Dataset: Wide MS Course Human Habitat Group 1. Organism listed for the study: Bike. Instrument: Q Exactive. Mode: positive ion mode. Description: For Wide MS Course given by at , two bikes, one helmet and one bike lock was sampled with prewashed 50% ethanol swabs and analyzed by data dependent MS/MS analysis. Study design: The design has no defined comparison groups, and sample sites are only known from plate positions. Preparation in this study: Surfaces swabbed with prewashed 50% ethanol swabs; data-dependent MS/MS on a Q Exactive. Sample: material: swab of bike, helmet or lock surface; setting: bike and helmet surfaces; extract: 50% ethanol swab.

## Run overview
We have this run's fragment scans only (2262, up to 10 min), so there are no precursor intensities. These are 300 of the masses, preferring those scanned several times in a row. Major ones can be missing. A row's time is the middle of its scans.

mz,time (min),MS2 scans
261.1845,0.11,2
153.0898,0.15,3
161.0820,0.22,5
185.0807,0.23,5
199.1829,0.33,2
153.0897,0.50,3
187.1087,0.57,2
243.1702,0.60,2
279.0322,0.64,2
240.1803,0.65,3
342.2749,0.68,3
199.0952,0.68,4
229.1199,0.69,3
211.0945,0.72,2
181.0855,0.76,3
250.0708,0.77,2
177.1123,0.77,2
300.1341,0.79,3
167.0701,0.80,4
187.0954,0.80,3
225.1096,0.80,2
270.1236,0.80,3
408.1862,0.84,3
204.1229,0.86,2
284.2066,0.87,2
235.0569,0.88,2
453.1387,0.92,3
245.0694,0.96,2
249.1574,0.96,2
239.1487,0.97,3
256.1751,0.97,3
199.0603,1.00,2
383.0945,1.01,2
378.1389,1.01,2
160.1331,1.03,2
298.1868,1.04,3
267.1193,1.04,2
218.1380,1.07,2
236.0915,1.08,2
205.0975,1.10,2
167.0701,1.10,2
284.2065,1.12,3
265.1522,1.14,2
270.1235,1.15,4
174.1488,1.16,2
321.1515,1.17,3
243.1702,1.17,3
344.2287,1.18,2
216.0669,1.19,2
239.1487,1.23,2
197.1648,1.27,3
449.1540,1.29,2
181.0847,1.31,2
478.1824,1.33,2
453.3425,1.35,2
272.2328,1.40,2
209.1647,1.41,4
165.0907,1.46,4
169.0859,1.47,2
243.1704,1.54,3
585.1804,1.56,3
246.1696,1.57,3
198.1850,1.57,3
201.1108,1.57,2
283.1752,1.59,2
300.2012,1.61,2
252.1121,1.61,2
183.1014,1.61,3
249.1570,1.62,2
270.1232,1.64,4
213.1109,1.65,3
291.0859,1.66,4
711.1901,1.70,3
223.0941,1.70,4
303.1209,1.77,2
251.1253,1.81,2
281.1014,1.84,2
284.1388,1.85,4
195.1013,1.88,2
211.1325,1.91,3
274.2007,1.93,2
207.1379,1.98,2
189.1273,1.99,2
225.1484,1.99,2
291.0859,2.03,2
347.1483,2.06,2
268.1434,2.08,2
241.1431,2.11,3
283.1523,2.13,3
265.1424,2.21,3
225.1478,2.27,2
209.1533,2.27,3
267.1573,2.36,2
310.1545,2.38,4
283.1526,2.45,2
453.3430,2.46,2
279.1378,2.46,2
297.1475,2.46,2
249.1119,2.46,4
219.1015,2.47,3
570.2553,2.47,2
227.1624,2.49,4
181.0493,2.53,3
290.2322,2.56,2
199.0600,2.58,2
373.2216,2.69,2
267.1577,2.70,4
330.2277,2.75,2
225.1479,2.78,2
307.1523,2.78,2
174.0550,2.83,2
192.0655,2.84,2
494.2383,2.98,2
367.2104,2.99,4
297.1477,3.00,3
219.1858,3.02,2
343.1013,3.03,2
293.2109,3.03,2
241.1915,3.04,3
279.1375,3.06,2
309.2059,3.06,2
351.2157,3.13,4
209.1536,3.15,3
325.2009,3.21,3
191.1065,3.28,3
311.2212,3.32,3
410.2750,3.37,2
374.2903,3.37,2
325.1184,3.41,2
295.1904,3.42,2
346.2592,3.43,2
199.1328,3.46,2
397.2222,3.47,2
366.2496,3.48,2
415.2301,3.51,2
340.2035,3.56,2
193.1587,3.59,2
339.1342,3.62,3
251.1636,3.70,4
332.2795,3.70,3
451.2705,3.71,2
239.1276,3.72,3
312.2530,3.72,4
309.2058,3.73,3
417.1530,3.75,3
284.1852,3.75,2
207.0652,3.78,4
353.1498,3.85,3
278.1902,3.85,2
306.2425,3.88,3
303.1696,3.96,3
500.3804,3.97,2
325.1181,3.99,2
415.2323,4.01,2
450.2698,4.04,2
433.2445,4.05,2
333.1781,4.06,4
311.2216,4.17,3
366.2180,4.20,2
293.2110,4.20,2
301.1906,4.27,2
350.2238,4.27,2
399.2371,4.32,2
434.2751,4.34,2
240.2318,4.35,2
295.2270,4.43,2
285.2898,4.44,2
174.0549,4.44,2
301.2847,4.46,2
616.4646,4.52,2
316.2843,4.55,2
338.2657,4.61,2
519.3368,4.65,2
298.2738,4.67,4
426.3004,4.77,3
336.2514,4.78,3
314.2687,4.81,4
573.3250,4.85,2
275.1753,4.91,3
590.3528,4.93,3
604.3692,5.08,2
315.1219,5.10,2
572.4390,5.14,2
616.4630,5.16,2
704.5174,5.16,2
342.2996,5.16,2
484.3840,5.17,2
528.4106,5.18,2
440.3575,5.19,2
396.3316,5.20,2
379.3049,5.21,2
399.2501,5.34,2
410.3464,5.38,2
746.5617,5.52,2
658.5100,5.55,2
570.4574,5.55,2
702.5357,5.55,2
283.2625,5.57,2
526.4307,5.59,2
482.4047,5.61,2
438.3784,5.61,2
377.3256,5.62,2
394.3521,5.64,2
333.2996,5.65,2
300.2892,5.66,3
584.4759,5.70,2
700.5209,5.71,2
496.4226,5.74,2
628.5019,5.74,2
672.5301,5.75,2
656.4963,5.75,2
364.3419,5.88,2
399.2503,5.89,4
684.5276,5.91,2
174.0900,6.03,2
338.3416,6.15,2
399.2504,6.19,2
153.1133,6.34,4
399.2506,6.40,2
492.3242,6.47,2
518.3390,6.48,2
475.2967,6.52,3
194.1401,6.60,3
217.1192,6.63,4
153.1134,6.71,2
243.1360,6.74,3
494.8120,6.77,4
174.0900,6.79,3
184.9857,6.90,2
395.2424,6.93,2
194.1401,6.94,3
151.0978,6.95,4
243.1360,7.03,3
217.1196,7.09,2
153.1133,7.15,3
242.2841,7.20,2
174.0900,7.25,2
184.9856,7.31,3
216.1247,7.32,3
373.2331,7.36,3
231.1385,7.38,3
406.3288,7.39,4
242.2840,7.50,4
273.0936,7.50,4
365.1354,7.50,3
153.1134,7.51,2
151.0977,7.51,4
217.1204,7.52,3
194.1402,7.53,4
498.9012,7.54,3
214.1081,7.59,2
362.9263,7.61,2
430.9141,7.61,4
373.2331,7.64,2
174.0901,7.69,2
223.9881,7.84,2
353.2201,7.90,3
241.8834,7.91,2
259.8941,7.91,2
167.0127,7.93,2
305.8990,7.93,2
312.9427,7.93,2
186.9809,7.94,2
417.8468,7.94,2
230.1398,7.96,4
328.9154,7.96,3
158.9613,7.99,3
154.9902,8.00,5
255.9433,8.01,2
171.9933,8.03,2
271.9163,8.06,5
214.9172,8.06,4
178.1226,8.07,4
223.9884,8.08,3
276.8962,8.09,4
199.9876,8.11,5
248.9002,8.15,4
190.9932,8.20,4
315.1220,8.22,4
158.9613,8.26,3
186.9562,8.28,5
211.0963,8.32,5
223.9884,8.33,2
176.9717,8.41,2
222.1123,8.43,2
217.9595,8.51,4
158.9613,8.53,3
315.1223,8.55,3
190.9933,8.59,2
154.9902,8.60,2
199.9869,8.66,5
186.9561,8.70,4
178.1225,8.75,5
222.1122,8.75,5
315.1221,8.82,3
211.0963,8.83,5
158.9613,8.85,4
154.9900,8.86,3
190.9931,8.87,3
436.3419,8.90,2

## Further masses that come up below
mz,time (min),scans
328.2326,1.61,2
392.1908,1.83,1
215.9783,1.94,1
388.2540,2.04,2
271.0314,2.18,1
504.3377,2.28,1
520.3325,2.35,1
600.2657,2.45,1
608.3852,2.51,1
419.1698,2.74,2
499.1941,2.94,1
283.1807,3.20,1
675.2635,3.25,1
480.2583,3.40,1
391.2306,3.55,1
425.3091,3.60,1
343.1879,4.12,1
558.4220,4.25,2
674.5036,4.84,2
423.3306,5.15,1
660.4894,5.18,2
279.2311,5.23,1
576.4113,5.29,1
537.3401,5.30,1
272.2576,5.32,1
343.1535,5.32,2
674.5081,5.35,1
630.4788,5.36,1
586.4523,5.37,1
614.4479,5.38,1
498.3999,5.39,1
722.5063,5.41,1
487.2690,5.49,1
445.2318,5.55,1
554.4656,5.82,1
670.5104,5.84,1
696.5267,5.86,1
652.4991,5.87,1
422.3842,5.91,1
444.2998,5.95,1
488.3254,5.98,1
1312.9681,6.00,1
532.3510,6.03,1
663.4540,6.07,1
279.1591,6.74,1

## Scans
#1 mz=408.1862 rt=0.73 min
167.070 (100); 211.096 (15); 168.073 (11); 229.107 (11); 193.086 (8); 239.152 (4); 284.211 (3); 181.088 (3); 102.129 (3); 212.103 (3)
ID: [M+NH4]+ of C17H26O10; a weak lead is COc1cc(CC(O)CO)cc(OC)c1OC1OC(CO)C(O)C(O)C1O or something close to it.
Peak assignments: m/z 229.107 C11H17O5+ (C6H13NO5 lost); m/z 211.096 C11H15O4+ (C6H15NO6 lost); m/z 193.086 C11H13O3+; m/z 167.070 C9H11O3+

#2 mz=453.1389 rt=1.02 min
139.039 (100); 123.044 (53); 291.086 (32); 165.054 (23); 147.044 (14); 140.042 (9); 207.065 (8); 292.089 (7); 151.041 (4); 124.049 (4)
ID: [M+H]+ of C21H24O11; a weak lead is Catechin 7-O-glucopyranoside, OCC1OC(Oc2cc(O)c3c(c2)OC(c2ccc(O)c(O)c2)C(O)C3)C(O)C(O)C1O or something close to it. Class: Flavonoids.
Peak assignments: m/z 291.086 C15H15O6+ (C6H10O5 lost); m/z 207.065 C11H11O4+; m/z 165.054 C9H9O3+; m/z 147.044 C9H7O2+; m/z 139.039 C7H7O3+; m/z 123.044 C7H7O2+

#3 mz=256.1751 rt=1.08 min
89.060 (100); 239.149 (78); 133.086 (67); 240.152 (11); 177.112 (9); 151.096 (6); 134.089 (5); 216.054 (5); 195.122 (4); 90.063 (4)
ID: pentaethylene glycol, OCCOCCOCCOCCOCCO; C10H22O6, [M+NH4]+. No standard was run. Class: Organooxygen compounds.
Peak assignments: m/z 239.149 C10H23O6+ (NH3 lost); m/z 195.122 C8H19O5+ (piece *OCCOCCOCCOCCO); m/z 177.112 C8H17O4+ (piece *CCOCCOCCOCCO); m/z 151.096 C6H15O4+ (piece *OCCOCCOCCO); m/z 133.086 C6H13O3+ (piece *CCOCCOCCO); m/z 89.060 C4H9O2+ (piece *CCOCCO)
Chance of each structure for C10H22O6 [M+NH4]+: pentaethylene glycol, OCCOCCOCCOCCOCCO (0.90); other (0.10)

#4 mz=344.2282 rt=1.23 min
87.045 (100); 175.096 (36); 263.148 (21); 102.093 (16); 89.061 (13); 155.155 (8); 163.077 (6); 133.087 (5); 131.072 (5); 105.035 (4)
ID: [M+NH4]+ of C14H30O8, probably heptaethylene glycol, OCCOCCOCCOCCOCCOCCOCCO. Class: Organooxygen compounds. This scan alone may not settle the call.
Peak assignments: m/z 263.148 C12H23O6+; m/z 175.096 C8H15O4+; m/z 133.087 C6H13O3+ (piece *CCOCCOCCO); m/z 87.045 C4H7O2+
Chance of each structure for C14H30O8 [M+NH4]+: heptaethylene glycol, OCCOCCOCCOCCOCCOCCOCCO (0.76); other (0.24)

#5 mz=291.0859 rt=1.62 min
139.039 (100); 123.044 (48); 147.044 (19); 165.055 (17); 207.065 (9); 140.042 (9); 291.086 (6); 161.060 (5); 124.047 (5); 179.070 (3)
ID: Neutral formula C15H14O6 ([M+H]+); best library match epicatechin, SMILES Oc1cc(O)cc2c1CC(O)C(c1ccc(O)c(O)c1)O2. The isomer 3`,4,4`,5,7-Pentahydroxyflavan (Oc1cc(O)c2c(c1)OC(c1ccc(O)c(O)c1)CC2O) fits about as well. Compound class: Phenylpropanoids and polyketides > Flavonoids.
Peak assignments: m/z 291.086 C15H15O6+ (precursor); m/z 207.065 C11H11O4+ (C4H4O2 lost); m/z 179.070 C10H11O3+ (C5H4O3 lost); m/z 165.055 C9H9O3+ (C6H6O3 lost); m/z 161.060 C10H9O2+ (C5H6O4 lost); m/z 147.044 C9H7O2+ (C6H8O4 lost); m/z 139.039 C7H7O3+ (C8H8O3 lost); m/z 123.044 C7H7O2+ (C8H8O4 lost)

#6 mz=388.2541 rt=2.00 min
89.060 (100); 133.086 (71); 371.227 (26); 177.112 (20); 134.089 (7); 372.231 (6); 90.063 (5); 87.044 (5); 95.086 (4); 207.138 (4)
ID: [M+NH4]+ of C16H34O9, probably Octaethylene glycol, OCCOCCOCCOCCOCCOCCOCCOCCO. Class: Organooxygen compounds.
Peak assignments: m/z 371.227 C16H35O9+ (NH3 lost); m/z 177.112 C8H17O4+ (piece *CCOCCOCCOCCO); m/z 133.086 C6H13O3+ (piece *CCOCCOCCO); m/z 95.086 C7H11+; m/z 89.060 C4H9O2+ (piece *CCOCCO); m/z 87.044 C4H7O2+
Chance of each structure for C16H34O9 [M+NH4]+: Octaethylene glycol, OCCOCCOCCOCCOCCOCCOCCOCCO (0.89); other (0.11)

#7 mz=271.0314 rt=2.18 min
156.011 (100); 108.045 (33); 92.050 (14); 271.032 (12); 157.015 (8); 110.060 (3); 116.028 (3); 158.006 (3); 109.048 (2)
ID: [M+H]+ of sulfamethizole (C9H10N4O2S2); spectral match. Cc1nnc(NS(=O)(=O)c2ccc(N)cc2)s1 No standard was run, so an isomer is possible. Class: Benzene and substituted derivatives.
Peak assignments: m/z 271.032 C9H11N4O2S2+ (precursor); m/z 156.011 C6H6NO2S+ (piece *S(=O)(=O)c1ccc(N)cc1); m/z 116.028 C3H6N3S+ (C6H5NO2S lost); m/z 108.045 C6H6NO+ (C3H5N3OS2 lost); m/z 92.050 C6H6N+ (piece *c1ccc(N)cc1)

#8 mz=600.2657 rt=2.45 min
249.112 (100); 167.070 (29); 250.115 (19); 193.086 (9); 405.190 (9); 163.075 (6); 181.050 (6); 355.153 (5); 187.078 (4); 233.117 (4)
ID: Level 3: C28H38O13 | [M+NH4]+ | Lyoniresinol 9'-glucoside or isomer | O(C)c1c(O)c(OC)cc2c1C(c1cc(OC)c(O)c(OC)c1)C(COC1OC(CO)C(O)C(O)C1O)C(CO)C2 Alternative with the same formula: COc1cc(C2c3cc(OC)c(OC4OC(CO)C(O)C(O)C4O)c(OC)c3CC(CO)C2CO)cc(OC)c1O. Belongs to Lignans, neolignans and related compounds / Lignan glycosides.
Peak assignments: m/z 249.112 C14H17O4+; m/z 233.117 C14H17O3+; m/z 167.070 C9H11O3+

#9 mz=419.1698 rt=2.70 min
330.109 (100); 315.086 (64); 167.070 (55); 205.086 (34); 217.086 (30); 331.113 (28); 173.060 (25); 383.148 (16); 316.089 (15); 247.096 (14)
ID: [M+H]+ of C22H26O8; probably syringaresinol, COc1cc(C2OCC3C(c4cc(OC)c(O)c(OC)c4)OCC23)cc(OC)c1O or a near isomer.
Peak assignments: m/z 383.148 C22H23O6+ (2 H2O lost); m/z 330.109 C18H18O6+•; m/z 315.086 C17H15O6+ (C5H12O2 lost); m/z 247.096 C14H15O4+ (C8H12O4 lost); m/z 217.086 C13H13O3+; m/z 205.086 C12H13O3+; m/z 173.060 C11H9O2+; m/z 167.070 C9H11O3+
Chance of each structure for C22H26O8 [M+H]+: syringaresinol, COc1cc(C2OCC3C(c4cc(OC)c(O)c(OC)c4)OCC23)cc(OC)c1O (0.47); other (0.53)

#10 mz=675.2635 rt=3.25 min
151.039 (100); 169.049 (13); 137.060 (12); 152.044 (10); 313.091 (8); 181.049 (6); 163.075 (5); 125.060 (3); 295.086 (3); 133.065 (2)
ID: [M+H]+ of C34H42O14; a weak lead is COc1cc(CC(CO)C(CO)Cc2ccc(OC3OC(COC(=O)c4ccc(O)c(OC)c4)C(O)C(O)C3O)c(OC)c2)ccc1O or something close to it. Class: Lignan glycosides.
Peak assignments: m/z 313.091 C14H17O8+; m/z 181.049 C9H9O4+; m/z 169.049 C8H9O4+; m/z 163.075 C10H11O2+; m/z 151.039 C8H7O3+; m/z 137.060 C8H9O2+
Chance of each structure for C34H42O14 [M+H]+: COc1cc(CC(CO)C(CO)Cc2ccc(OC3OC(COC(=O)c4ccc(O)c(OC)c4)C(O)C(O)C3O)c(OC)c2)ccc1O (0.41); other (0.59)

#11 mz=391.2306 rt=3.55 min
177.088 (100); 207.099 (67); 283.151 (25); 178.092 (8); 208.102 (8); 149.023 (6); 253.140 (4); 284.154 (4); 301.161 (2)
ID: Neutral formula C15H30N6O6 ([M+H]+); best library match Hexa(methoxymethyl)melamine, SMILES C(OC)N(COC)c1nc(N(COC)COC)nc(N(COC)COC)n1. A positional isomer or stereoisomer could give the same spectrum. Compound class: Organonitrogen compounds.
Peak assignments: m/z 301.161 C11H21N6O4+ (C4H10O2 lost); m/z 253.140 C9H21N2O6+ (C6H10N4 lost); m/z 207.099 C8H11N6O+; m/z 177.088 C7H9N6+

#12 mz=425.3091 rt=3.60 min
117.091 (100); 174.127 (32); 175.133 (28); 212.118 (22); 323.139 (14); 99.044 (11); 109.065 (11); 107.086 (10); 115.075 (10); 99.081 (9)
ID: [M+H]+ of C21H44O8; probably PPG (7), CC(O)COC(C)COC(C)COC(C)COC(C)COC(C)COC(C)CO or a near isomer. Class: Organooxygen compounds.
Peak assignments: m/z 175.133 C9H19O3+; m/z 117.091 C6H13O2+; m/z 115.075 C6H11O2+; m/z 109.065 C7H9O+; m/z 107.086 C8H11+; m/z 99.081 C6H11O+; m/z 99.044 C5H7O2+
Chance of each structure for C21H44O8 [M+H]+: PPG (7), CC(O)COC(C)COC(C)COC(C)COC(C)COC(C)COC(C)CO (0.33); OCCCOCCCOCCCOCCCOCCCOCCCOCCCO (0.05); CC(O)COCC(C)OCC(C)OCC(C)OCC(C)OCC(C)OCC(C)O (0.04); other (0.58)

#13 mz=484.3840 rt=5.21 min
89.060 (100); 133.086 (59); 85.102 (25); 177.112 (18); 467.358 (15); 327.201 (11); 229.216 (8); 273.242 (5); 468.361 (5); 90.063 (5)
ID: [M+NH4]+ of C24H50O8; a weak lead is CCCCCCCCCCOCCOCCOCCOCCOCCOCCOCCO or something close to it. Class: Organooxygen compounds.
Peak assignments: m/z 467.358 C24H51O8+ (NH3 lost); m/z 327.201 C14H31O8+ (C10H23N lost); m/z 229.216 C14H29O2+; m/z 177.112 C8H17O4+; m/z 133.086 C6H13O3+; m/z 89.060 C4H9O2+; m/z 85.102 C6H13+

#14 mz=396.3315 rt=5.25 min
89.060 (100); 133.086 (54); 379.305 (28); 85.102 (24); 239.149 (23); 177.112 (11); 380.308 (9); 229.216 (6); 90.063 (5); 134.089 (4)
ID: [M+NH4]+ of C20H42O6; a weak lead is 2-[2-[2-[2-(2-decoxyethoxy)ethoxy]ethoxy]ethoxy]ethanol, CCCCCCCCCCOCCOCCOCCOCCOCCO or something close to it. Class: Organooxygen compounds.
Peak assignments: m/z 379.305 C20H43O6+ (NH3 lost); m/z 239.149 C10H23O6+ (C10H23N lost); m/z 177.112 C8H17O4+; m/z 133.086 C6H13O3+; m/z 89.060 C4H9O2+; m/z 85.102 C6H13+

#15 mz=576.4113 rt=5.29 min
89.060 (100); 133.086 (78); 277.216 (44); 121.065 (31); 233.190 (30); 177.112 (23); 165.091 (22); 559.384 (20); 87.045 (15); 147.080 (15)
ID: Tentatively Anapoe-X-114, CC(C)(C)CC(C)(C)c1ccc(OCCOCCOCCOCCOCCOCCOCCOCCO)cc1 (C30H54O9, [M+NH4]+).
Peak assignments: m/z 559.384 C30H55O9+ (NH3 lost); m/z 277.216 C18H29O2+; m/z 233.190 C16H25O+; m/z 177.112 C8H17O4+; m/z 165.091 C10H13O2+; m/z 147.080 C10H11O+; m/z 133.086 C6H13O3+; m/z 121.065 C8H9O+; m/z 89.060 C4H9O2+; m/z 87.045 C4H7O2+
Chance of each structure for C30H54O9 [M+NH4]+: Anapoe-X-114, CC(C)(C)CC(C)(C)c1ccc(OCCOCCOCCOCCOCCOCCOCCOCCO)cc1 (0.51); CCCCCCCCc1ccc(OCCOCCOCCOCCOCCOCCOCCOCCO)cc1 (0.11); other (0.38)

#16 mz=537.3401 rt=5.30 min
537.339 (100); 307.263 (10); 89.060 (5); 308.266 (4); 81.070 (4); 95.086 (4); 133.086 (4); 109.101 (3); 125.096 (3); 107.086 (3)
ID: Tentatively CC(C)(C)CC(C)(C)c1ccc(OCCOCCOCCOCCOCCOCCOCCO)cc1 (C28H50O8, [M+Na]+). Class: Benzene and substituted derivatives. Another ion of the same compound would help confirm this.
Peak assignments: m/z 537.339 C28H50NaO8+ (precursor); m/z 307.263 C20H35O2+; m/z 125.096 C8H13O+; m/z 109.101 C8H13+; m/z 107.086 C8H11+; m/z 95.086 C7H11+; m/z 81.070 C6H9+

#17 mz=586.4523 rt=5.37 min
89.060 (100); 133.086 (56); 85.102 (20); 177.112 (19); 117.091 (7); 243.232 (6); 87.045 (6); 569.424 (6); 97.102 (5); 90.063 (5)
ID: [M+NH4]+ of C29H60O10; a weak lead is CCCCCCCCCCCOCCOCCOCCOCCOCCOCCOCCOCCOCCO or something close to it. Class: Organooxygen compounds.
Peak assignments: m/z 569.424 C29H61O10+ (NH3 lost); m/z 243.232 C15H31O2+; m/z 177.112 C8H17O4+; m/z 133.086 C6H13O3+; m/z 117.091 C6H13O2+; m/z 97.102 C7H13+; m/z 89.060 C4H9O2+; m/z 87.045 C4H7O2+; m/z 85.102 C6H13+

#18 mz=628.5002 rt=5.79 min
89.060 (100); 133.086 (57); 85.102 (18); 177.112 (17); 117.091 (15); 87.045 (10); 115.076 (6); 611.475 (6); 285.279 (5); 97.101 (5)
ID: [M+NH4]+ of C32H66O10; a weak lead is CCCCCCCCCCCCCCOCCOCCOCCOCCOCCOCCOCCOCCOCCO or something close to it. Class: Organooxygen compounds.
Peak assignments: m/z 611.475 C32H67O10+ (NH3 lost); m/z 285.279 C18H37O2+; m/z 177.112 C8H17O4+; m/z 133.086 C6H13O3+; m/z 117.091 C6H13O2+; m/z 115.076 C6H11O2+; m/z 97.101 C7H13+; m/z 89.060 C4H9O2+; m/z 87.045 C4H7O2+; m/z 85.102 C6H13+

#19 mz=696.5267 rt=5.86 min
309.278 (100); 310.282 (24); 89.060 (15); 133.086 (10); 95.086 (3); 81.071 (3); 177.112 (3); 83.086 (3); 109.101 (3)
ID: [M+NH4]+ of C36H70O11; a weak lead is CCCCCCCCC=CCCCCCCCC(=O)OCCOCCOCCOCCOCCOCCOCCOCCOCCO or something close to it. Class: Fatty Acyls.
Peak assignments: m/z 309.278 C20H37O2+; m/z 133.086 C6H13O3+; m/z 89.060 C4H9O2+

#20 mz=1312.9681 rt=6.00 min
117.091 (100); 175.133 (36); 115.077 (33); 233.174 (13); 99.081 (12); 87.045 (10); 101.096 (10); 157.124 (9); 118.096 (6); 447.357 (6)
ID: Tentatively CC(O)COC(C)COC(C)COC(C)COC(C)COC(C)COC(C)COC(C)COC(C)COC(C)COC(C)COC(C)COC(C)COC(C)COC(C)COC(C)COC(C)COC(C)COC(C)COC(C)COC(C)COC(C)CO (C66H134O23, [M+NH4]+).
Peak assignments: m/z 233.174 C12H25O4+; m/z 175.133 C9H19O3+; m/z 117.091 C6H13O2+; m/z 101.096 C6H13O+; m/z 99.081 C6H11O+
Chance of each structure for C66H134O23 [M+NH4]+: CC(O)COC(C)COC(C)COC(C)COC(C)COC(C)COC(C)COC(C)COC(C)COC(C)COC(C)COC(C)COC(C)COC(C)COC(C)COC(C)COC(C)COC(C)COC(C)COC(C)COC(C)COC(C)CO (0.64); other (0.36)

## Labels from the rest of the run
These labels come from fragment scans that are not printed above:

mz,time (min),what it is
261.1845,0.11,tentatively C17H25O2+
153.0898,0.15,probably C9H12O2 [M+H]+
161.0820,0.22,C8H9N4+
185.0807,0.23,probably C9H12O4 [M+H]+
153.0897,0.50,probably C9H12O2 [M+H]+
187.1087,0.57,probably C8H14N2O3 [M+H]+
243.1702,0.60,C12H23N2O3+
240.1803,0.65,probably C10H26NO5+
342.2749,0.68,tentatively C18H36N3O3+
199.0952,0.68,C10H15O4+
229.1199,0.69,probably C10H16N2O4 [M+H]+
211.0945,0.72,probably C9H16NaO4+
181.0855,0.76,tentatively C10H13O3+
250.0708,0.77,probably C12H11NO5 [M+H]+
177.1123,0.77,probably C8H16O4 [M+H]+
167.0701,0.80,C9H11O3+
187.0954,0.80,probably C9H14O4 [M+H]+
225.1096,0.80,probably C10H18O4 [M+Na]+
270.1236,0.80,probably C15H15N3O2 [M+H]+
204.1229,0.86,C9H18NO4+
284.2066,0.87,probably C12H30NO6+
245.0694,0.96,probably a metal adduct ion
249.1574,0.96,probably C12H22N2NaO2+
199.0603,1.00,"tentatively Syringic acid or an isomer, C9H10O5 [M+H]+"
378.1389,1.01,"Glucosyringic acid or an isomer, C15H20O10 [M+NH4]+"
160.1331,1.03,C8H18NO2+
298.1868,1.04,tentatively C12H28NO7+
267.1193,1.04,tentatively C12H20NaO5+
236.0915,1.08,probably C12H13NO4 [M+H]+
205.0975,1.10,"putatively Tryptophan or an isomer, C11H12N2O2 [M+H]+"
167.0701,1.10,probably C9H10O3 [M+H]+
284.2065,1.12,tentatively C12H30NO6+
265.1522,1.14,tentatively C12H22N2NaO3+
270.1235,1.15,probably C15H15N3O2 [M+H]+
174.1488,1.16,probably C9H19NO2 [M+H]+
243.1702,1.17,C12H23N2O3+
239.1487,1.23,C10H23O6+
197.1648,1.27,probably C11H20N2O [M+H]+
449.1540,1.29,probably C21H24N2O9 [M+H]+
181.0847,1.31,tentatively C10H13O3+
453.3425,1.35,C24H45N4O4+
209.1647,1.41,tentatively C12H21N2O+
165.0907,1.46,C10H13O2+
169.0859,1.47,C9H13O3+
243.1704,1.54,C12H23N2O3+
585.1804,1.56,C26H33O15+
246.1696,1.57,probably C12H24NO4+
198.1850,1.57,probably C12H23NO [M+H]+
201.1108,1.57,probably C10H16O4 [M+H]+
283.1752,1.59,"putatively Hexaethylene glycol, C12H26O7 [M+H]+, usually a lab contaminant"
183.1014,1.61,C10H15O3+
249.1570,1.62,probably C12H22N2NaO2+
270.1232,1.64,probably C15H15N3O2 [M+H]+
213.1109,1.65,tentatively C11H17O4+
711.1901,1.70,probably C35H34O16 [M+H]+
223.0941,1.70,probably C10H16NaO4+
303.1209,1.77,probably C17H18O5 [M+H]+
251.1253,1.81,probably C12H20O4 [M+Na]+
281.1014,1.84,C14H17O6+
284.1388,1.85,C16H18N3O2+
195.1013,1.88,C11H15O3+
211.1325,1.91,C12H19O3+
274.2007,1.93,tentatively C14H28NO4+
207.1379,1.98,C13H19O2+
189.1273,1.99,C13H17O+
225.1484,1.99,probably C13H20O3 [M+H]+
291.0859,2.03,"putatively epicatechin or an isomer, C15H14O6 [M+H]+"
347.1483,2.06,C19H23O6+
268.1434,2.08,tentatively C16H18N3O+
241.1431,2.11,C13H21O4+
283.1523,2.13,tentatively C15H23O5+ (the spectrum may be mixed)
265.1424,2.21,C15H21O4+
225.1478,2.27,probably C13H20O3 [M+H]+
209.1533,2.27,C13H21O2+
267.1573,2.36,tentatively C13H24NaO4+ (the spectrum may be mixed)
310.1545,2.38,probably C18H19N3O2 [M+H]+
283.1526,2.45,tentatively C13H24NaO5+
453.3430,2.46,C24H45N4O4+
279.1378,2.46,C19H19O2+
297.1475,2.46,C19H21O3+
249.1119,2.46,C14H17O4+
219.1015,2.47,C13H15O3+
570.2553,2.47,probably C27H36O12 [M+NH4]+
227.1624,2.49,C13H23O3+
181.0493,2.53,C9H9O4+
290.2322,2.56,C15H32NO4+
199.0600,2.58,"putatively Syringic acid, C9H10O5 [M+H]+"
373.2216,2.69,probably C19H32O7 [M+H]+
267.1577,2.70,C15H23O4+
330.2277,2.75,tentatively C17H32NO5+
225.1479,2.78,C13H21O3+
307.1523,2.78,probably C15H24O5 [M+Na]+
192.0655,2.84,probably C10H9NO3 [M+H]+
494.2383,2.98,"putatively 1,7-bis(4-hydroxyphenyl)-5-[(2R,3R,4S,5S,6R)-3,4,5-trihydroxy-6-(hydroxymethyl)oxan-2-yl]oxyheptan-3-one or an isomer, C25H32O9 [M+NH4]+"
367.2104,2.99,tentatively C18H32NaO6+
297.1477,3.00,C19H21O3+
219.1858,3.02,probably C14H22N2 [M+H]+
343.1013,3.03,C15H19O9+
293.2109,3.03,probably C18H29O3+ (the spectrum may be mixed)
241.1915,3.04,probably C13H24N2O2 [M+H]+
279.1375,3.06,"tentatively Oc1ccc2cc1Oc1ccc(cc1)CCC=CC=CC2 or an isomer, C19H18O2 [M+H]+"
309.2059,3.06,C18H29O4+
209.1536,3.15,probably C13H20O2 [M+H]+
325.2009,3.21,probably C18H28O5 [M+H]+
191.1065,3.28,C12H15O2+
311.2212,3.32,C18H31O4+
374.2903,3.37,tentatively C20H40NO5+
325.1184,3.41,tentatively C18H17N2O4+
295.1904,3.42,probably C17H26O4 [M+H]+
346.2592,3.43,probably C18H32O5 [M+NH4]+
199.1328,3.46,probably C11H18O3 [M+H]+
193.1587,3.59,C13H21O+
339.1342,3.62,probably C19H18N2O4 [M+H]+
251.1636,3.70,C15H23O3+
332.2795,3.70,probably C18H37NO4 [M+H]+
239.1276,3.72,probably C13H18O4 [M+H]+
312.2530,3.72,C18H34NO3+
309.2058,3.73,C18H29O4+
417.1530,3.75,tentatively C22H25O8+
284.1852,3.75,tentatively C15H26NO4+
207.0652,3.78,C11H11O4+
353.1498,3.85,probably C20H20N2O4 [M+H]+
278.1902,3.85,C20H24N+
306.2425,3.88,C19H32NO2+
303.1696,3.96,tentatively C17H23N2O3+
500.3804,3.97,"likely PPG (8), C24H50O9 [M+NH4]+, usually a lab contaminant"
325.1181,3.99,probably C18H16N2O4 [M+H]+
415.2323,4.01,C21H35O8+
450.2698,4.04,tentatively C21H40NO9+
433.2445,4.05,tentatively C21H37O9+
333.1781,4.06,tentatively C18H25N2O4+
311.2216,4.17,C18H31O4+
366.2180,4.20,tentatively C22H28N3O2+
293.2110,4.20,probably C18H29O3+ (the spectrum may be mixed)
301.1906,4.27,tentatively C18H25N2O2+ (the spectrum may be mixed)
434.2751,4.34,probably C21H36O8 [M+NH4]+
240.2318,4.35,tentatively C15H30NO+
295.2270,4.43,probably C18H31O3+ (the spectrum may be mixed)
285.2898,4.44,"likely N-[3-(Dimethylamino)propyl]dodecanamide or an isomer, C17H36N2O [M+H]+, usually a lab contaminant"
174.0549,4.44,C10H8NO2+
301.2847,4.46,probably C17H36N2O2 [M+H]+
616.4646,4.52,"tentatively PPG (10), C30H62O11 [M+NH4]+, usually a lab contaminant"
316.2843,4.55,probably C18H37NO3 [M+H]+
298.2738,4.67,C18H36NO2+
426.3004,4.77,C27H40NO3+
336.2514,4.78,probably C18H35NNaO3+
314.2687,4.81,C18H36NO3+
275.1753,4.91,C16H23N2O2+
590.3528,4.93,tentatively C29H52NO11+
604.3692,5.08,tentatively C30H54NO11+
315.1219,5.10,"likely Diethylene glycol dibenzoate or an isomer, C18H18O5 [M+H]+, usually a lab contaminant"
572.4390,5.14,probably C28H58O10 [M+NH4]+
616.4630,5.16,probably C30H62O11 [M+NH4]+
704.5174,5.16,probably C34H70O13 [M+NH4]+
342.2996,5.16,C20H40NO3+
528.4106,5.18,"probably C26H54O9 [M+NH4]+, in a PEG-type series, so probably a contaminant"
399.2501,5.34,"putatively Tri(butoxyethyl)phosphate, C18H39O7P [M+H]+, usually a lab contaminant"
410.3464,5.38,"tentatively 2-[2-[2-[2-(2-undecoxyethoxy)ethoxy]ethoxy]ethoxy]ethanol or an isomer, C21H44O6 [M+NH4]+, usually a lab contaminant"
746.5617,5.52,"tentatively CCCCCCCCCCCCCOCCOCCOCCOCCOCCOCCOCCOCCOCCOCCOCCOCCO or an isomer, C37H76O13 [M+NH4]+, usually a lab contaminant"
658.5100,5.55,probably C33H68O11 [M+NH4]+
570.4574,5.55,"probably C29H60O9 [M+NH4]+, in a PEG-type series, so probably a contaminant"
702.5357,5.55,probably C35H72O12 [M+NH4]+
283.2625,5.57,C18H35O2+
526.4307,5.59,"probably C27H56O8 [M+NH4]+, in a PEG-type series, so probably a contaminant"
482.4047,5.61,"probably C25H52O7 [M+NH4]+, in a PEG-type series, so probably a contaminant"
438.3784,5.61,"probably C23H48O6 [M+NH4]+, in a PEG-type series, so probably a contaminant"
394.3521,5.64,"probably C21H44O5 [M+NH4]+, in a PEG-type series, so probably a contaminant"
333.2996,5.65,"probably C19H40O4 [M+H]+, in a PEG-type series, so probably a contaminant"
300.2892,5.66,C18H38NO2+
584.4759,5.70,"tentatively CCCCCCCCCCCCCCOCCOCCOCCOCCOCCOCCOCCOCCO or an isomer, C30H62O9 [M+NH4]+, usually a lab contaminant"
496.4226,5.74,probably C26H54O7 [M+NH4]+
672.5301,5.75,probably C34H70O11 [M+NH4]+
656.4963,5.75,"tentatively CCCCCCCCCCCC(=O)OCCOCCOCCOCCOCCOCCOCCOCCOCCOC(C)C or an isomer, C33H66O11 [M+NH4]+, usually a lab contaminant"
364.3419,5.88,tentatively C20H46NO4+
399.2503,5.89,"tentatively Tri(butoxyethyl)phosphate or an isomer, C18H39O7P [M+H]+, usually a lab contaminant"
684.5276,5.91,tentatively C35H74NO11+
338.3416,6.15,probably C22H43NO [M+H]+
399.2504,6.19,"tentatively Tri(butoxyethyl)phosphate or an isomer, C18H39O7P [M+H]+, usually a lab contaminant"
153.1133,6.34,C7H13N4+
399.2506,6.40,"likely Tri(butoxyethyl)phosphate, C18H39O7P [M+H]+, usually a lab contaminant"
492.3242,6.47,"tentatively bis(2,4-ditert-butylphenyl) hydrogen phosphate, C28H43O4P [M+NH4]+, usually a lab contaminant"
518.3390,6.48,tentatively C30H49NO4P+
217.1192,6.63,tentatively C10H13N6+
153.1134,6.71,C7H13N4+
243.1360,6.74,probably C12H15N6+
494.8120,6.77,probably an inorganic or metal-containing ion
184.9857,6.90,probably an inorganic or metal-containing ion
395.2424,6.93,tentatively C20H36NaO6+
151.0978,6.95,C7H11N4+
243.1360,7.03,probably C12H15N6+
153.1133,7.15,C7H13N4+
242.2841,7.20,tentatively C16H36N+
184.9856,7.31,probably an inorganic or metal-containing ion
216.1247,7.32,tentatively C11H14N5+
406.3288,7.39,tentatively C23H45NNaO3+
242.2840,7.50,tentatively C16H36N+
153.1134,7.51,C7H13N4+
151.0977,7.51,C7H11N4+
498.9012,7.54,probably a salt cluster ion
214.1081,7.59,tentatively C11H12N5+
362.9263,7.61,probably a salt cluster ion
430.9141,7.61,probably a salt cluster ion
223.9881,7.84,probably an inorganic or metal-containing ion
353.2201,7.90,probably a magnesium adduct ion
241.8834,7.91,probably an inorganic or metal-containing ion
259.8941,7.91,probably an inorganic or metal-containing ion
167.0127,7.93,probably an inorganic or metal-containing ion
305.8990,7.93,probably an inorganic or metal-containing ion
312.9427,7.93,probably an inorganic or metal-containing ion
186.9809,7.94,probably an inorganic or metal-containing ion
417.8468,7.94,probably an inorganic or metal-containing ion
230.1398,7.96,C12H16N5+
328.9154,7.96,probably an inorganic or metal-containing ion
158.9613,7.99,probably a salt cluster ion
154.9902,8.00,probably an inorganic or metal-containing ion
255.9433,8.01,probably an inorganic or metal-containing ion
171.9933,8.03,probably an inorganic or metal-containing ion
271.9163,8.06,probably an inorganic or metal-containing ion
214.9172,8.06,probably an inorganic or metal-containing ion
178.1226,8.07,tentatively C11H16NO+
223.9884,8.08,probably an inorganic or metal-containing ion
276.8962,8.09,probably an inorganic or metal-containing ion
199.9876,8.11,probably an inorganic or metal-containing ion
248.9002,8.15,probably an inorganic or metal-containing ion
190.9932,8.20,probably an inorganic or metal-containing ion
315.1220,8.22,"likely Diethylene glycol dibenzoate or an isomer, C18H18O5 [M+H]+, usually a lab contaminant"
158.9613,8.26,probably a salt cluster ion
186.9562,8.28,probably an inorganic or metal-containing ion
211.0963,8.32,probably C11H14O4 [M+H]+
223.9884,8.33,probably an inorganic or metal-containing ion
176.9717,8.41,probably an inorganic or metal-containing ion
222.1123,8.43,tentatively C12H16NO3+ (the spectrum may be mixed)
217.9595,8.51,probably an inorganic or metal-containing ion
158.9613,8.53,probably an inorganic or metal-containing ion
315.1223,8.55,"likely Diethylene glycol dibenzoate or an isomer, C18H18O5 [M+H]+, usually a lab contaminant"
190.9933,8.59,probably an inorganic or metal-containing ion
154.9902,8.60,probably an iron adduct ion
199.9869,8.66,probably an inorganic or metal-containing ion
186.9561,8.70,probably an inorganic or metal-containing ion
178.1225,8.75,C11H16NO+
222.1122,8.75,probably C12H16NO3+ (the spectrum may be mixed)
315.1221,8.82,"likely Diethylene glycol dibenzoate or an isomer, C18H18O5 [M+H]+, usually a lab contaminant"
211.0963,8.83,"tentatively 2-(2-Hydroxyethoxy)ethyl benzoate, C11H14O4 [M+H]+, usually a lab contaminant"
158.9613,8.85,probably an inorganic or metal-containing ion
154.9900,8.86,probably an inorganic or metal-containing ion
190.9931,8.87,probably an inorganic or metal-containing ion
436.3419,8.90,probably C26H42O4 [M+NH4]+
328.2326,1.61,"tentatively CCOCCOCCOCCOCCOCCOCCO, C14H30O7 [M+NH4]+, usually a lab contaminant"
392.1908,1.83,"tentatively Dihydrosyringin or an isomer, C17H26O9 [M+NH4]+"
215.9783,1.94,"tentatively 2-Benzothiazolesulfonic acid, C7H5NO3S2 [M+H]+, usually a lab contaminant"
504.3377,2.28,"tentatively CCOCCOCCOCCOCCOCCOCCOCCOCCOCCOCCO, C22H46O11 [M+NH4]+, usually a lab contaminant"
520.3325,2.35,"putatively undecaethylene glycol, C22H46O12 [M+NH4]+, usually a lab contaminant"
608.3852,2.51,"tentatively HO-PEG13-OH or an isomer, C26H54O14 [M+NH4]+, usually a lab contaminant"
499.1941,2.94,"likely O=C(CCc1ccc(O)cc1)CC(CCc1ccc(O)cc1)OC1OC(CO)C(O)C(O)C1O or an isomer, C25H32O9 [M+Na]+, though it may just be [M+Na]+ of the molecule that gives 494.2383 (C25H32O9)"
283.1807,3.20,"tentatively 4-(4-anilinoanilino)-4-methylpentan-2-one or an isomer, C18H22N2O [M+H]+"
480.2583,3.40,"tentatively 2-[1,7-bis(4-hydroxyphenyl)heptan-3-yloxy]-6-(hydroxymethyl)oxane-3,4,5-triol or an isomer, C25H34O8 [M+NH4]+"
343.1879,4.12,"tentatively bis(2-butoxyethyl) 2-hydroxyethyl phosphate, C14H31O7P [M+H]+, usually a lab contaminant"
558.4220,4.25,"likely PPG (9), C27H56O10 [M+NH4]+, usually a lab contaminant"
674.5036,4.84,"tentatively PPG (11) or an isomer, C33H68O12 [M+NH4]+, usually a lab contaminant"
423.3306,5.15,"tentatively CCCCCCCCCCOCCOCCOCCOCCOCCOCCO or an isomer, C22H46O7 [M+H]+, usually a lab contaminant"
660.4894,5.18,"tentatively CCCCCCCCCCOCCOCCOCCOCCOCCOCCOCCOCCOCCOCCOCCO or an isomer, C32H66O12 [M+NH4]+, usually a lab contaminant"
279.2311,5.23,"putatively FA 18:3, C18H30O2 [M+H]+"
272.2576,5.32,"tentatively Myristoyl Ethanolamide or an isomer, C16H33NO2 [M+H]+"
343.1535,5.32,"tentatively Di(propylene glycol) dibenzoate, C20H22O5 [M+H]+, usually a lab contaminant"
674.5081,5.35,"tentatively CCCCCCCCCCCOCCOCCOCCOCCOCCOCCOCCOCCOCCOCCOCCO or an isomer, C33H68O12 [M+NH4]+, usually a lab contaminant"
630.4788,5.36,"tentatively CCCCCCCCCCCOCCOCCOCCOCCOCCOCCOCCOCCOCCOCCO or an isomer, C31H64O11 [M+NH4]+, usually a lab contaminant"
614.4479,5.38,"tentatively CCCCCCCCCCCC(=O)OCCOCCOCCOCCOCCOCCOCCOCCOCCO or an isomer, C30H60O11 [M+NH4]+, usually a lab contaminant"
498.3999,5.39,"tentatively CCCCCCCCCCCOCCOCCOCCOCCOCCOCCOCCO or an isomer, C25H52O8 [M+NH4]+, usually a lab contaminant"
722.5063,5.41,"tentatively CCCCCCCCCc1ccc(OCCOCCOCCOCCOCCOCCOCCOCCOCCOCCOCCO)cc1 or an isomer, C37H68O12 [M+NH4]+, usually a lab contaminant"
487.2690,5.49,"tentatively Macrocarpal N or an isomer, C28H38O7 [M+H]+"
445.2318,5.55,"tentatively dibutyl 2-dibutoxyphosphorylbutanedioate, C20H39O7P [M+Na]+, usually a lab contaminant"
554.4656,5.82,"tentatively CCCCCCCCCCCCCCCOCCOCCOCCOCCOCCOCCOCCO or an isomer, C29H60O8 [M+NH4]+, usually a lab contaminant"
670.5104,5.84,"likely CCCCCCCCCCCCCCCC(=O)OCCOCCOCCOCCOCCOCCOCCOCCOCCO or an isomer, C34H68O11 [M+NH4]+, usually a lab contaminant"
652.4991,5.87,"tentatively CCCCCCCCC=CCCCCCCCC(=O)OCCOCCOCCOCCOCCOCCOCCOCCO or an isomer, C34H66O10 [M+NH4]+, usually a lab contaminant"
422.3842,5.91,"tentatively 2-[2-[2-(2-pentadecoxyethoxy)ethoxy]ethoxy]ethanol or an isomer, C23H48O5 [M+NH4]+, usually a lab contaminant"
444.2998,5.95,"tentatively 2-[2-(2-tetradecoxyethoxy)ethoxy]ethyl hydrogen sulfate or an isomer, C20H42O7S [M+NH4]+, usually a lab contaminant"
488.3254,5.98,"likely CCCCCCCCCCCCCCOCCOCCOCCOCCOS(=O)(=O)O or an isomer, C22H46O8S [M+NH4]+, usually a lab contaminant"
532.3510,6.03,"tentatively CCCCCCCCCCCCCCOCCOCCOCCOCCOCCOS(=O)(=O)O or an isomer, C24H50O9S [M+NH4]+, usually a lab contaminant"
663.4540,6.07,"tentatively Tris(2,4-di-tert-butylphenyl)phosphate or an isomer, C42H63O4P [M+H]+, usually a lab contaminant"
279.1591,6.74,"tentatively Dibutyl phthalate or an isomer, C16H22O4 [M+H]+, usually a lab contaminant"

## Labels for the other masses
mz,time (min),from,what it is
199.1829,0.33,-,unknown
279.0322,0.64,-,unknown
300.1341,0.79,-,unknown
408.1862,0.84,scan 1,"tentatively COc1cc(CC(O)CO)cc(OC)c1OC1OC(CO)C(O)C(O)C1O or an isomer, C17H26O10 [M+NH4]+"
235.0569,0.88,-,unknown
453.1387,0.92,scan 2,"tentatively Catechin 7-O-glucopyranoside or an isomer, C21H24O11 [M+H]+"
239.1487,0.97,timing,"probably [M+H]+ of the molecule that gives 256.1751 (pentaethylene glycol), usually a lab contaminant"
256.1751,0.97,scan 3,"pentaethylene glycol, C10H22O6 [M+NH4]+, usually a lab contaminant"
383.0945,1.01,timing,probably [M+Na]+ of the molecule that gives 378.1389 (Glucosyringic acid or an isomer)
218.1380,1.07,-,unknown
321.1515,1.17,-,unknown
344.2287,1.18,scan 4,"likely heptaethylene glycol, C14H30O8 [M+NH4]+, usually a lab contaminant"
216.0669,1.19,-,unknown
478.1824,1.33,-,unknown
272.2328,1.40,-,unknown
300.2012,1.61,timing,"probably [M+NH4]+ of the molecule that gives 283.1752 (putatively Hexaethylene glycol), usually a lab contaminant"
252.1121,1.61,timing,probably [M+H-H2O]+ of the molecule that gives 270.1232 (C15H15N3O2)
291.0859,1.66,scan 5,"putatively epicatechin or an isomer, C15H14O6 [M+H]+"
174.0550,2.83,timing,probably [M+H-H2O]+ of the molecule that gives 192.0655 (C10H9NO3)
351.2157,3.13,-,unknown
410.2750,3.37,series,"likely a PEG-type polymer or detergent, in a series with steps of C2H4O"
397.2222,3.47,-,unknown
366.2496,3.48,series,"likely a PEG-type polymer or detergent, in a series with steps of C2H4O"
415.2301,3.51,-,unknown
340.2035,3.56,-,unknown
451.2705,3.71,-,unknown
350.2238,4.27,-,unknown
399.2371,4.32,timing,probably [M+H-H2O]+ of the molecule that gives 434.2751 (C21H36O8)
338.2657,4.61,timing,probably [M+Na]+ of the molecule that gives 316.2843 (C18H37NO3)
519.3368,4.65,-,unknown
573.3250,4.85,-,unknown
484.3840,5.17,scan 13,"tentatively CCCCCCCCCCOCCOCCOCCOCCOCCOCCOCCO or an isomer, C24H50O8 [M+NH4]+, usually a lab contaminant"
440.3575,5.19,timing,"probably [M+NH4]+ of the molecule that gives 423.3306 (tentatively CCCCCCCCCCOCCOCCOCCOCCOCCOCCO or an isomer), usually a lab contaminant"
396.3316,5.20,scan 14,"tentatively 2-[2-[2-[2-(2-decoxyethoxy)ethoxy]ethoxy]ethoxy]ethanol or an isomer, C20H42O6 [M+NH4]+, usually a lab contaminant"
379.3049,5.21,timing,"probably [M+H]+ of the molecule that gives 396.3316 (C20H42O6), usually a lab contaminant"
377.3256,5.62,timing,"probably [M+H]+ of the molecule that gives 394.3521 (C21H44O5), in a PEG-type series, so probably a contaminant"
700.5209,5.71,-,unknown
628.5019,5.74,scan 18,"tentatively CCCCCCCCCCCCCCOCCOCCOCCOCCOCCOCCOCCOCCOCCO or an isomer, C32H66O10 [M+NH4]+, usually a lab contaminant"
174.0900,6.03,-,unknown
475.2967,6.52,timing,"probably [M+H]+ of the molecule that gives 492.3242 (C28H43O4P), usually a lab contaminant"
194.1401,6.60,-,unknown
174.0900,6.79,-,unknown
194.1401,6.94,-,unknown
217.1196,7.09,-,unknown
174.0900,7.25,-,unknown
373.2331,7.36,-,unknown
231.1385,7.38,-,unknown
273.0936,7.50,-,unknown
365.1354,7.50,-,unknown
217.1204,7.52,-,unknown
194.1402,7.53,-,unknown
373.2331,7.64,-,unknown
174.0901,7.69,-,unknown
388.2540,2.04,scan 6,"likely Octaethylene glycol, C16H34O9 [M+NH4]+, usually a lab contaminant"
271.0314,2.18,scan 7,"putatively sulfamethizole, C9H10N4O2S2 [M+H]+, often an added standard"
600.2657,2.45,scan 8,"tentatively Lyoniresinol 9'-glucoside or an isomer, C28H38O13 [M+NH4]+"
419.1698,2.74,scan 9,"likely syringaresinol or an isomer, C22H26O8 [M+H]+"
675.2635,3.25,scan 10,"tentatively COc1cc(CC(CO)C(CO)Cc2ccc(OC3OC(COC(=O)c4ccc(O)c(OC)c4)C(O)C(O)C3O)c(OC)c2)ccc1O or an isomer, C34H42O14 [M+H]+"
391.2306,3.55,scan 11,"putatively Hexa(methoxymethyl)melamine, C15H30N6O6 [M+H]+, usually a lab contaminant"
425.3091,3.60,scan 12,"likely PPG (7) or an isomer, C21H44O8 [M+H]+, usually a lab contaminant"
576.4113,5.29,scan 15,"tentatively Anapoe-X-114, C30H54O9 [M+NH4]+, usually a lab contaminant"
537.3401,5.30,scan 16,"tentatively CC(C)(C)CC(C)(C)c1ccc(OCCOCCOCCOCCOCCOCCOCCO)cc1, C28H50O8 [M+Na]+, usually a lab contaminant"
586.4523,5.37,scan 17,"tentatively CCCCCCCCCCCOCCOCCOCCOCCOCCOCCOCCOCCOCCO or an isomer, C29H60O10 [M+NH4]+, usually a lab contaminant"
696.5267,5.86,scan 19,"tentatively CCCCCCCCC=CCCCCCCCC(=O)OCCOCCOCCOCCOCCOCCOCCOCCOCCO or an isomer, C36H70O11 [M+NH4]+, usually a lab contaminant"
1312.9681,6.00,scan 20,"tentatively CC(O)COC(C)COC(C)COC(C)COC(C)COC(C)COC(C)COC(C)COC(C)COC(C)COC(C)COC(C)COC(C)COC(C)COC(C)COC(C)COC(C)COC(C)COC(C)COC(C)COC(C)COC(C)CO, C66H134O23 [M+NH4]+, usually a lab contaminant"

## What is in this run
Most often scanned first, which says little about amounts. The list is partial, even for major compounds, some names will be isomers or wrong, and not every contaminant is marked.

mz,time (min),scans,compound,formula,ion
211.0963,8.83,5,"tentatively 2-(2-Hydroxyethoxy)ethyl benzoate, usually a lab contaminant",C11H14O4,[M+H]+
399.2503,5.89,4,"tentatively Tri(butoxyethyl)phosphate or an isomer, usually a lab contaminant",C18H39O7P,[M+H]+
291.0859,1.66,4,putatively epicatechin or an isomer,C15H14O6,[M+H]+
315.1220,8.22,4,"likely Diethylene glycol dibenzoate or an isomer, usually a lab contaminant",C18H18O5,[M+H]+
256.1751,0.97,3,"pentaethylene glycol, usually a lab contaminant",C10H22O6,[M+NH4]+
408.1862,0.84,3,tentatively COc1cc(CC(O)CO)cc(OC)c1OC1OC(CO)C(O)C(O)C1O or an isomer,C17H26O10,[M+NH4]+
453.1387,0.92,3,tentatively Catechin 7-O-glucopyranoside or an isomer,C21H24O11,[M+H]+
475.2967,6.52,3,"tentatively bis(2,4-ditert-butylphenyl) hydrogen phosphate, usually a lab contaminant",C28H43O4P,probably [M+H]+
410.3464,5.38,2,"tentatively 2-[2-[2-[2-(2-undecoxyethoxy)ethoxy]ethoxy]ethoxy]ethanol or an isomer, usually a lab contaminant",C21H44O6,[M+NH4]+
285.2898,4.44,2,"likely N-[3-(Dimethylamino)propyl]dodecanamide or an isomer, usually a lab contaminant",C17H36N2O,[M+H]+
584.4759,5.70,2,"tentatively CCCCCCCCCCCCCCOCCOCCOCCOCCOCCOCCOCCOCCO or an isomer, usually a lab contaminant",C30H62O9,[M+NH4]+
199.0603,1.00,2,tentatively Syringic acid or an isomer,C9H10O5,[M+H]+
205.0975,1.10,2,putatively Tryptophan or an isomer,C11H12N2O2,[M+H]+
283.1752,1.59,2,"putatively Hexaethylene glycol, usually a lab contaminant",C12H26O7,[M+H]+
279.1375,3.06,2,tentatively Oc1ccc2cc1Oc1ccc(cc1)CCC=CC=CC2 or an isomer,C19H18O2,[M+H]+
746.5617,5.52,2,"tentatively CCCCCCCCCCCCCOCCOCCOCCOCCOCCOCCOCCOCCOCCOCCOCCOCCO or an isomer, usually a lab contaminant",C37H76O13,[M+NH4]+
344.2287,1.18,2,"likely heptaethylene glycol, usually a lab contaminant",C14H30O8,[M+NH4]+
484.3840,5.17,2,"tentatively CCCCCCCCCCOCCOCCOCCOCCOCCOCCOCCO or an isomer, usually a lab contaminant",C24H50O8,[M+NH4]+
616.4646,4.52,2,"tentatively PPG (10), usually a lab contaminant",C30H62O11,[M+NH4]+
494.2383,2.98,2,"putatively 1,7-bis(4-hydroxyphenyl)-5-[(2R,3R,4S,5S,6R)-3,4,5-trihydroxy-6-(hydroxymethyl)oxan-2-yl]oxyheptan-3-one or an isomer",C25H32O9,[M+NH4]+
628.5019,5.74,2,"tentatively CCCCCCCCCCCCCCOCCOCCOCCOCCOCCOCCOCCOCCOCCO or an isomer, usually a lab contaminant",C32H66O10,[M+NH4]+
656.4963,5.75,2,"tentatively CCCCCCCCCCCC(=O)OCCOCCOCCOCCOCCOCCOCCOCCOCCOC(C)C or an isomer, usually a lab contaminant",C33H66O11,[M+NH4]+
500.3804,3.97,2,"likely PPG (8), usually a lab contaminant",C24H50O9,[M+NH4]+
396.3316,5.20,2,"tentatively 2-[2-[2-[2-(2-decoxyethoxy)ethoxy]ethoxy]ethoxy]ethanol or an isomer, usually a lab contaminant",C20H42O6,[M+NH4]+
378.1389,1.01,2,Glucosyringic acid or an isomer,C15H20O10,[M+NH4]+
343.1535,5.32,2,"tentatively Di(propylene glycol) dibenzoate, usually a lab contaminant",C20H22O5,[M+H]+
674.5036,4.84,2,"tentatively PPG (11) or an isomer, usually a lab contaminant",C33H68O12,[M+NH4]+
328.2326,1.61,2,"tentatively CCOCCOCCOCCOCCOCCOCCO, usually a lab contaminant",C14H30O7,[M+NH4]+
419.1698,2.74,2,likely syringaresinol or an isomer,C22H26O8,[M+H]+
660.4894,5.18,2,"tentatively CCCCCCCCCCOCCOCCOCCOCCOCCOCCOCCOCCOCCOCCOCCO or an isomer, usually a lab contaminant",C32H66O12,[M+NH4]+
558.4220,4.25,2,"likely PPG (9), usually a lab contaminant",C27H56O10,[M+NH4]+
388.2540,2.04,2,"likely Octaethylene glycol, usually a lab contaminant",C16H34O9,[M+NH4]+
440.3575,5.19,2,"tentatively CCCCCCCCCCOCCOCCOCCOCCOCCOCCO or an isomer, usually a lab contaminant",C22H46O7,probably [M+NH4]+
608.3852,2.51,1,"tentatively HO-PEG13-OH or an isomer, usually a lab contaminant",C26H54O14,[M+NH4]+
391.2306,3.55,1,"putatively Hexa(methoxymethyl)melamine, usually a lab contaminant",C15H30N6O6,[M+H]+
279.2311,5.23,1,putatively FA 18:3,C18H30O2,[M+H]+
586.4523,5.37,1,"tentatively CCCCCCCCCCCOCCOCCOCCOCCOCCOCCOCCOCCOCCO or an isomer, usually a lab contaminant",C29H60O10,[M+NH4]+
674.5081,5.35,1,"tentatively CCCCCCCCCCCOCCOCCOCCOCCOCCOCCOCCOCCOCCOCCOCCO or an isomer, usually a lab contaminant",C33H68O12,[M+NH4]+
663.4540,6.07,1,"tentatively Tris(2,4-di-tert-butylphenyl)phosphate or an isomer, usually a lab contaminant",C42H63O4P,[M+H]+
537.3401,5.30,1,"tentatively CC(C)(C)CC(C)(C)c1ccc(OCCOCCOCCOCCOCCOCCOCCO)cc1, usually a lab contaminant",C28H50O8,[M+Na]+
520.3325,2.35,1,"putatively undecaethylene glycol, usually a lab contaminant",C22H46O12,[M+NH4]+
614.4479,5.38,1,"tentatively CCCCCCCCCCCC(=O)OCCOCCOCCOCCOCCOCCOCCOCCOCCO or an isomer, usually a lab contaminant",C30H60O11,[M+NH4]+
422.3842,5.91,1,"tentatively 2-[2-[2-(2-pentadecoxyethoxy)ethoxy]ethoxy]ethanol or an isomer, usually a lab contaminant",C23H48O5,[M+NH4]+
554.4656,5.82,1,"tentatively CCCCCCCCCCCCCCCOCCOCCOCCOCCOCCOCCOCCO or an isomer, usually a lab contaminant",C29H60O8,[M+NH4]+
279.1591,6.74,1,"tentatively Dibutyl phthalate or an isomer, usually a lab contaminant",C16H22O4,[M+H]+
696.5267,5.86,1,"tentatively CCCCCCCCC=CCCCCCCCC(=O)OCCOCCOCCOCCOCCOCCOCCOCCOCCO or an isomer, usually a lab contaminant",C36H70O11,[M+NH4]+
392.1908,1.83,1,tentatively Dihydrosyringin or an isomer,C17H26O9,[M+NH4]+
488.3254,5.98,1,"likely CCCCCCCCCCCCCCOCCOCCOCCOCCOS(=O)(=O)O or an isomer, usually a lab contaminant",C22H46O8S,[M+NH4]+
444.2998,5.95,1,"tentatively 2-[2-(2-tetradecoxyethoxy)ethoxy]ethyl hydrogen sulfate or an isomer, usually a lab contaminant",C20H42O7S,[M+NH4]+
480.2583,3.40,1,"tentatively 2-[1,7-bis(4-hydroxyphenyl)heptan-3-yloxy]-6-(hydroxymethyl)oxane-3,4,5-triol or an isomer",C25H34O8,[M+NH4]+
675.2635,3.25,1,tentatively COc1cc(CC(CO)C(CO)Cc2ccc(OC3OC(COC(=O)c4ccc(O)c(OC)c4)C(O)C(O)C3O)c(OC)c2)ccc1O or an isomer,C34H42O14,[M+H]+
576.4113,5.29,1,"tentatively Anapoe-X-114, usually a lab contaminant",C30H54O9,[M+NH4]+
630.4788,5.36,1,"tentatively CCCCCCCCCCCOCCOCCOCCOCCOCCOCCOCCOCCOCCOCCO or an isomer, usually a lab contaminant",C31H64O11,[M+NH4]+
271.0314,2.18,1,"putatively sulfamethizole, often an added standard",C9H10N4O2S2,[M+H]+
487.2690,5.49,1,tentatively Macrocarpal N or an isomer,C28H38O7,[M+H]+
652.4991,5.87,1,"tentatively CCCCCCCCC=CCCCCCCCC(=O)OCCOCCOCCOCCOCCOCCOCCOCCO or an isomer, usually a lab contaminant",C34H66O10,[M+NH4]+
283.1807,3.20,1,tentatively 4-(4-anilinoanilino)-4-methylpentan-2-one or an isomer,C18H22N2O,[M+H]+
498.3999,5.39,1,"tentatively CCCCCCCCCCCOCCOCCOCCOCCOCCOCCOCCO or an isomer, usually a lab contaminant",C25H52O8,[M+NH4]+
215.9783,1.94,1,"tentatively 2-Benzothiazolesulfonic acid, usually a lab contaminant",C7H5NO3S2,[M+H]+
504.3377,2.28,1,"tentatively CCOCCOCCOCCOCCOCCOCCOCCOCCOCCOCCO, usually a lab contaminant",C22H46O11,[M+NH4]+
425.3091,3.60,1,"likely PPG (7) or an isomer, usually a lab contaminant",C21H44O8,[M+H]+
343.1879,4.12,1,"tentatively bis(2-butoxyethyl) 2-hydroxyethyl phosphate, usually a lab contaminant",C14H31O7P,[M+H]+
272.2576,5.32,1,tentatively Myristoyl Ethanolamide or an isomer,C16H33NO2,[M+H]+
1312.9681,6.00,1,"tentatively CC(O)COC(C)COC(C)COC(C)COC(C)COC(C)COC(C)COC(C)COC(C)COC(C)COC(C)COC(C)COC(C)COC(C)COC(C)COC(C)COC(C)COC(C)COC(C)COC(C)COC(C)COC(C)CO, usually a lab contaminant",C66H134O23,[M+NH4]+
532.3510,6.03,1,"tentatively CCCCCCCCCCCCCCOCCOCCOCCOCCOCCOS(=O)(=O)O or an isomer, usually a lab contaminant",C24H50O9S,[M+NH4]+
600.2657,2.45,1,tentatively Lyoniresinol 9'-glucoside or an isomer,C28H38O13,[M+NH4]+
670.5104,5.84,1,"likely CCCCCCCCCCCCCCCC(=O)OCCOCCOCCOCCOCCOCCOCCOCCOCCO or an isomer, usually a lab contaminant",C34H68O11,[M+NH4]+
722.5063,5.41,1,"tentatively CCCCCCCCCc1ccc(OCCOCCOCCOCCOCCOCCOCCOCCOCCOCCOCCO)cc1 or an isomer, usually a lab contaminant",C37H68O12,[M+NH4]+
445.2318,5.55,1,"tentatively dibutyl 2-dibutoxyphosphorylbutanedioate, usually a lab contaminant",C20H39O7P,[M+Na]+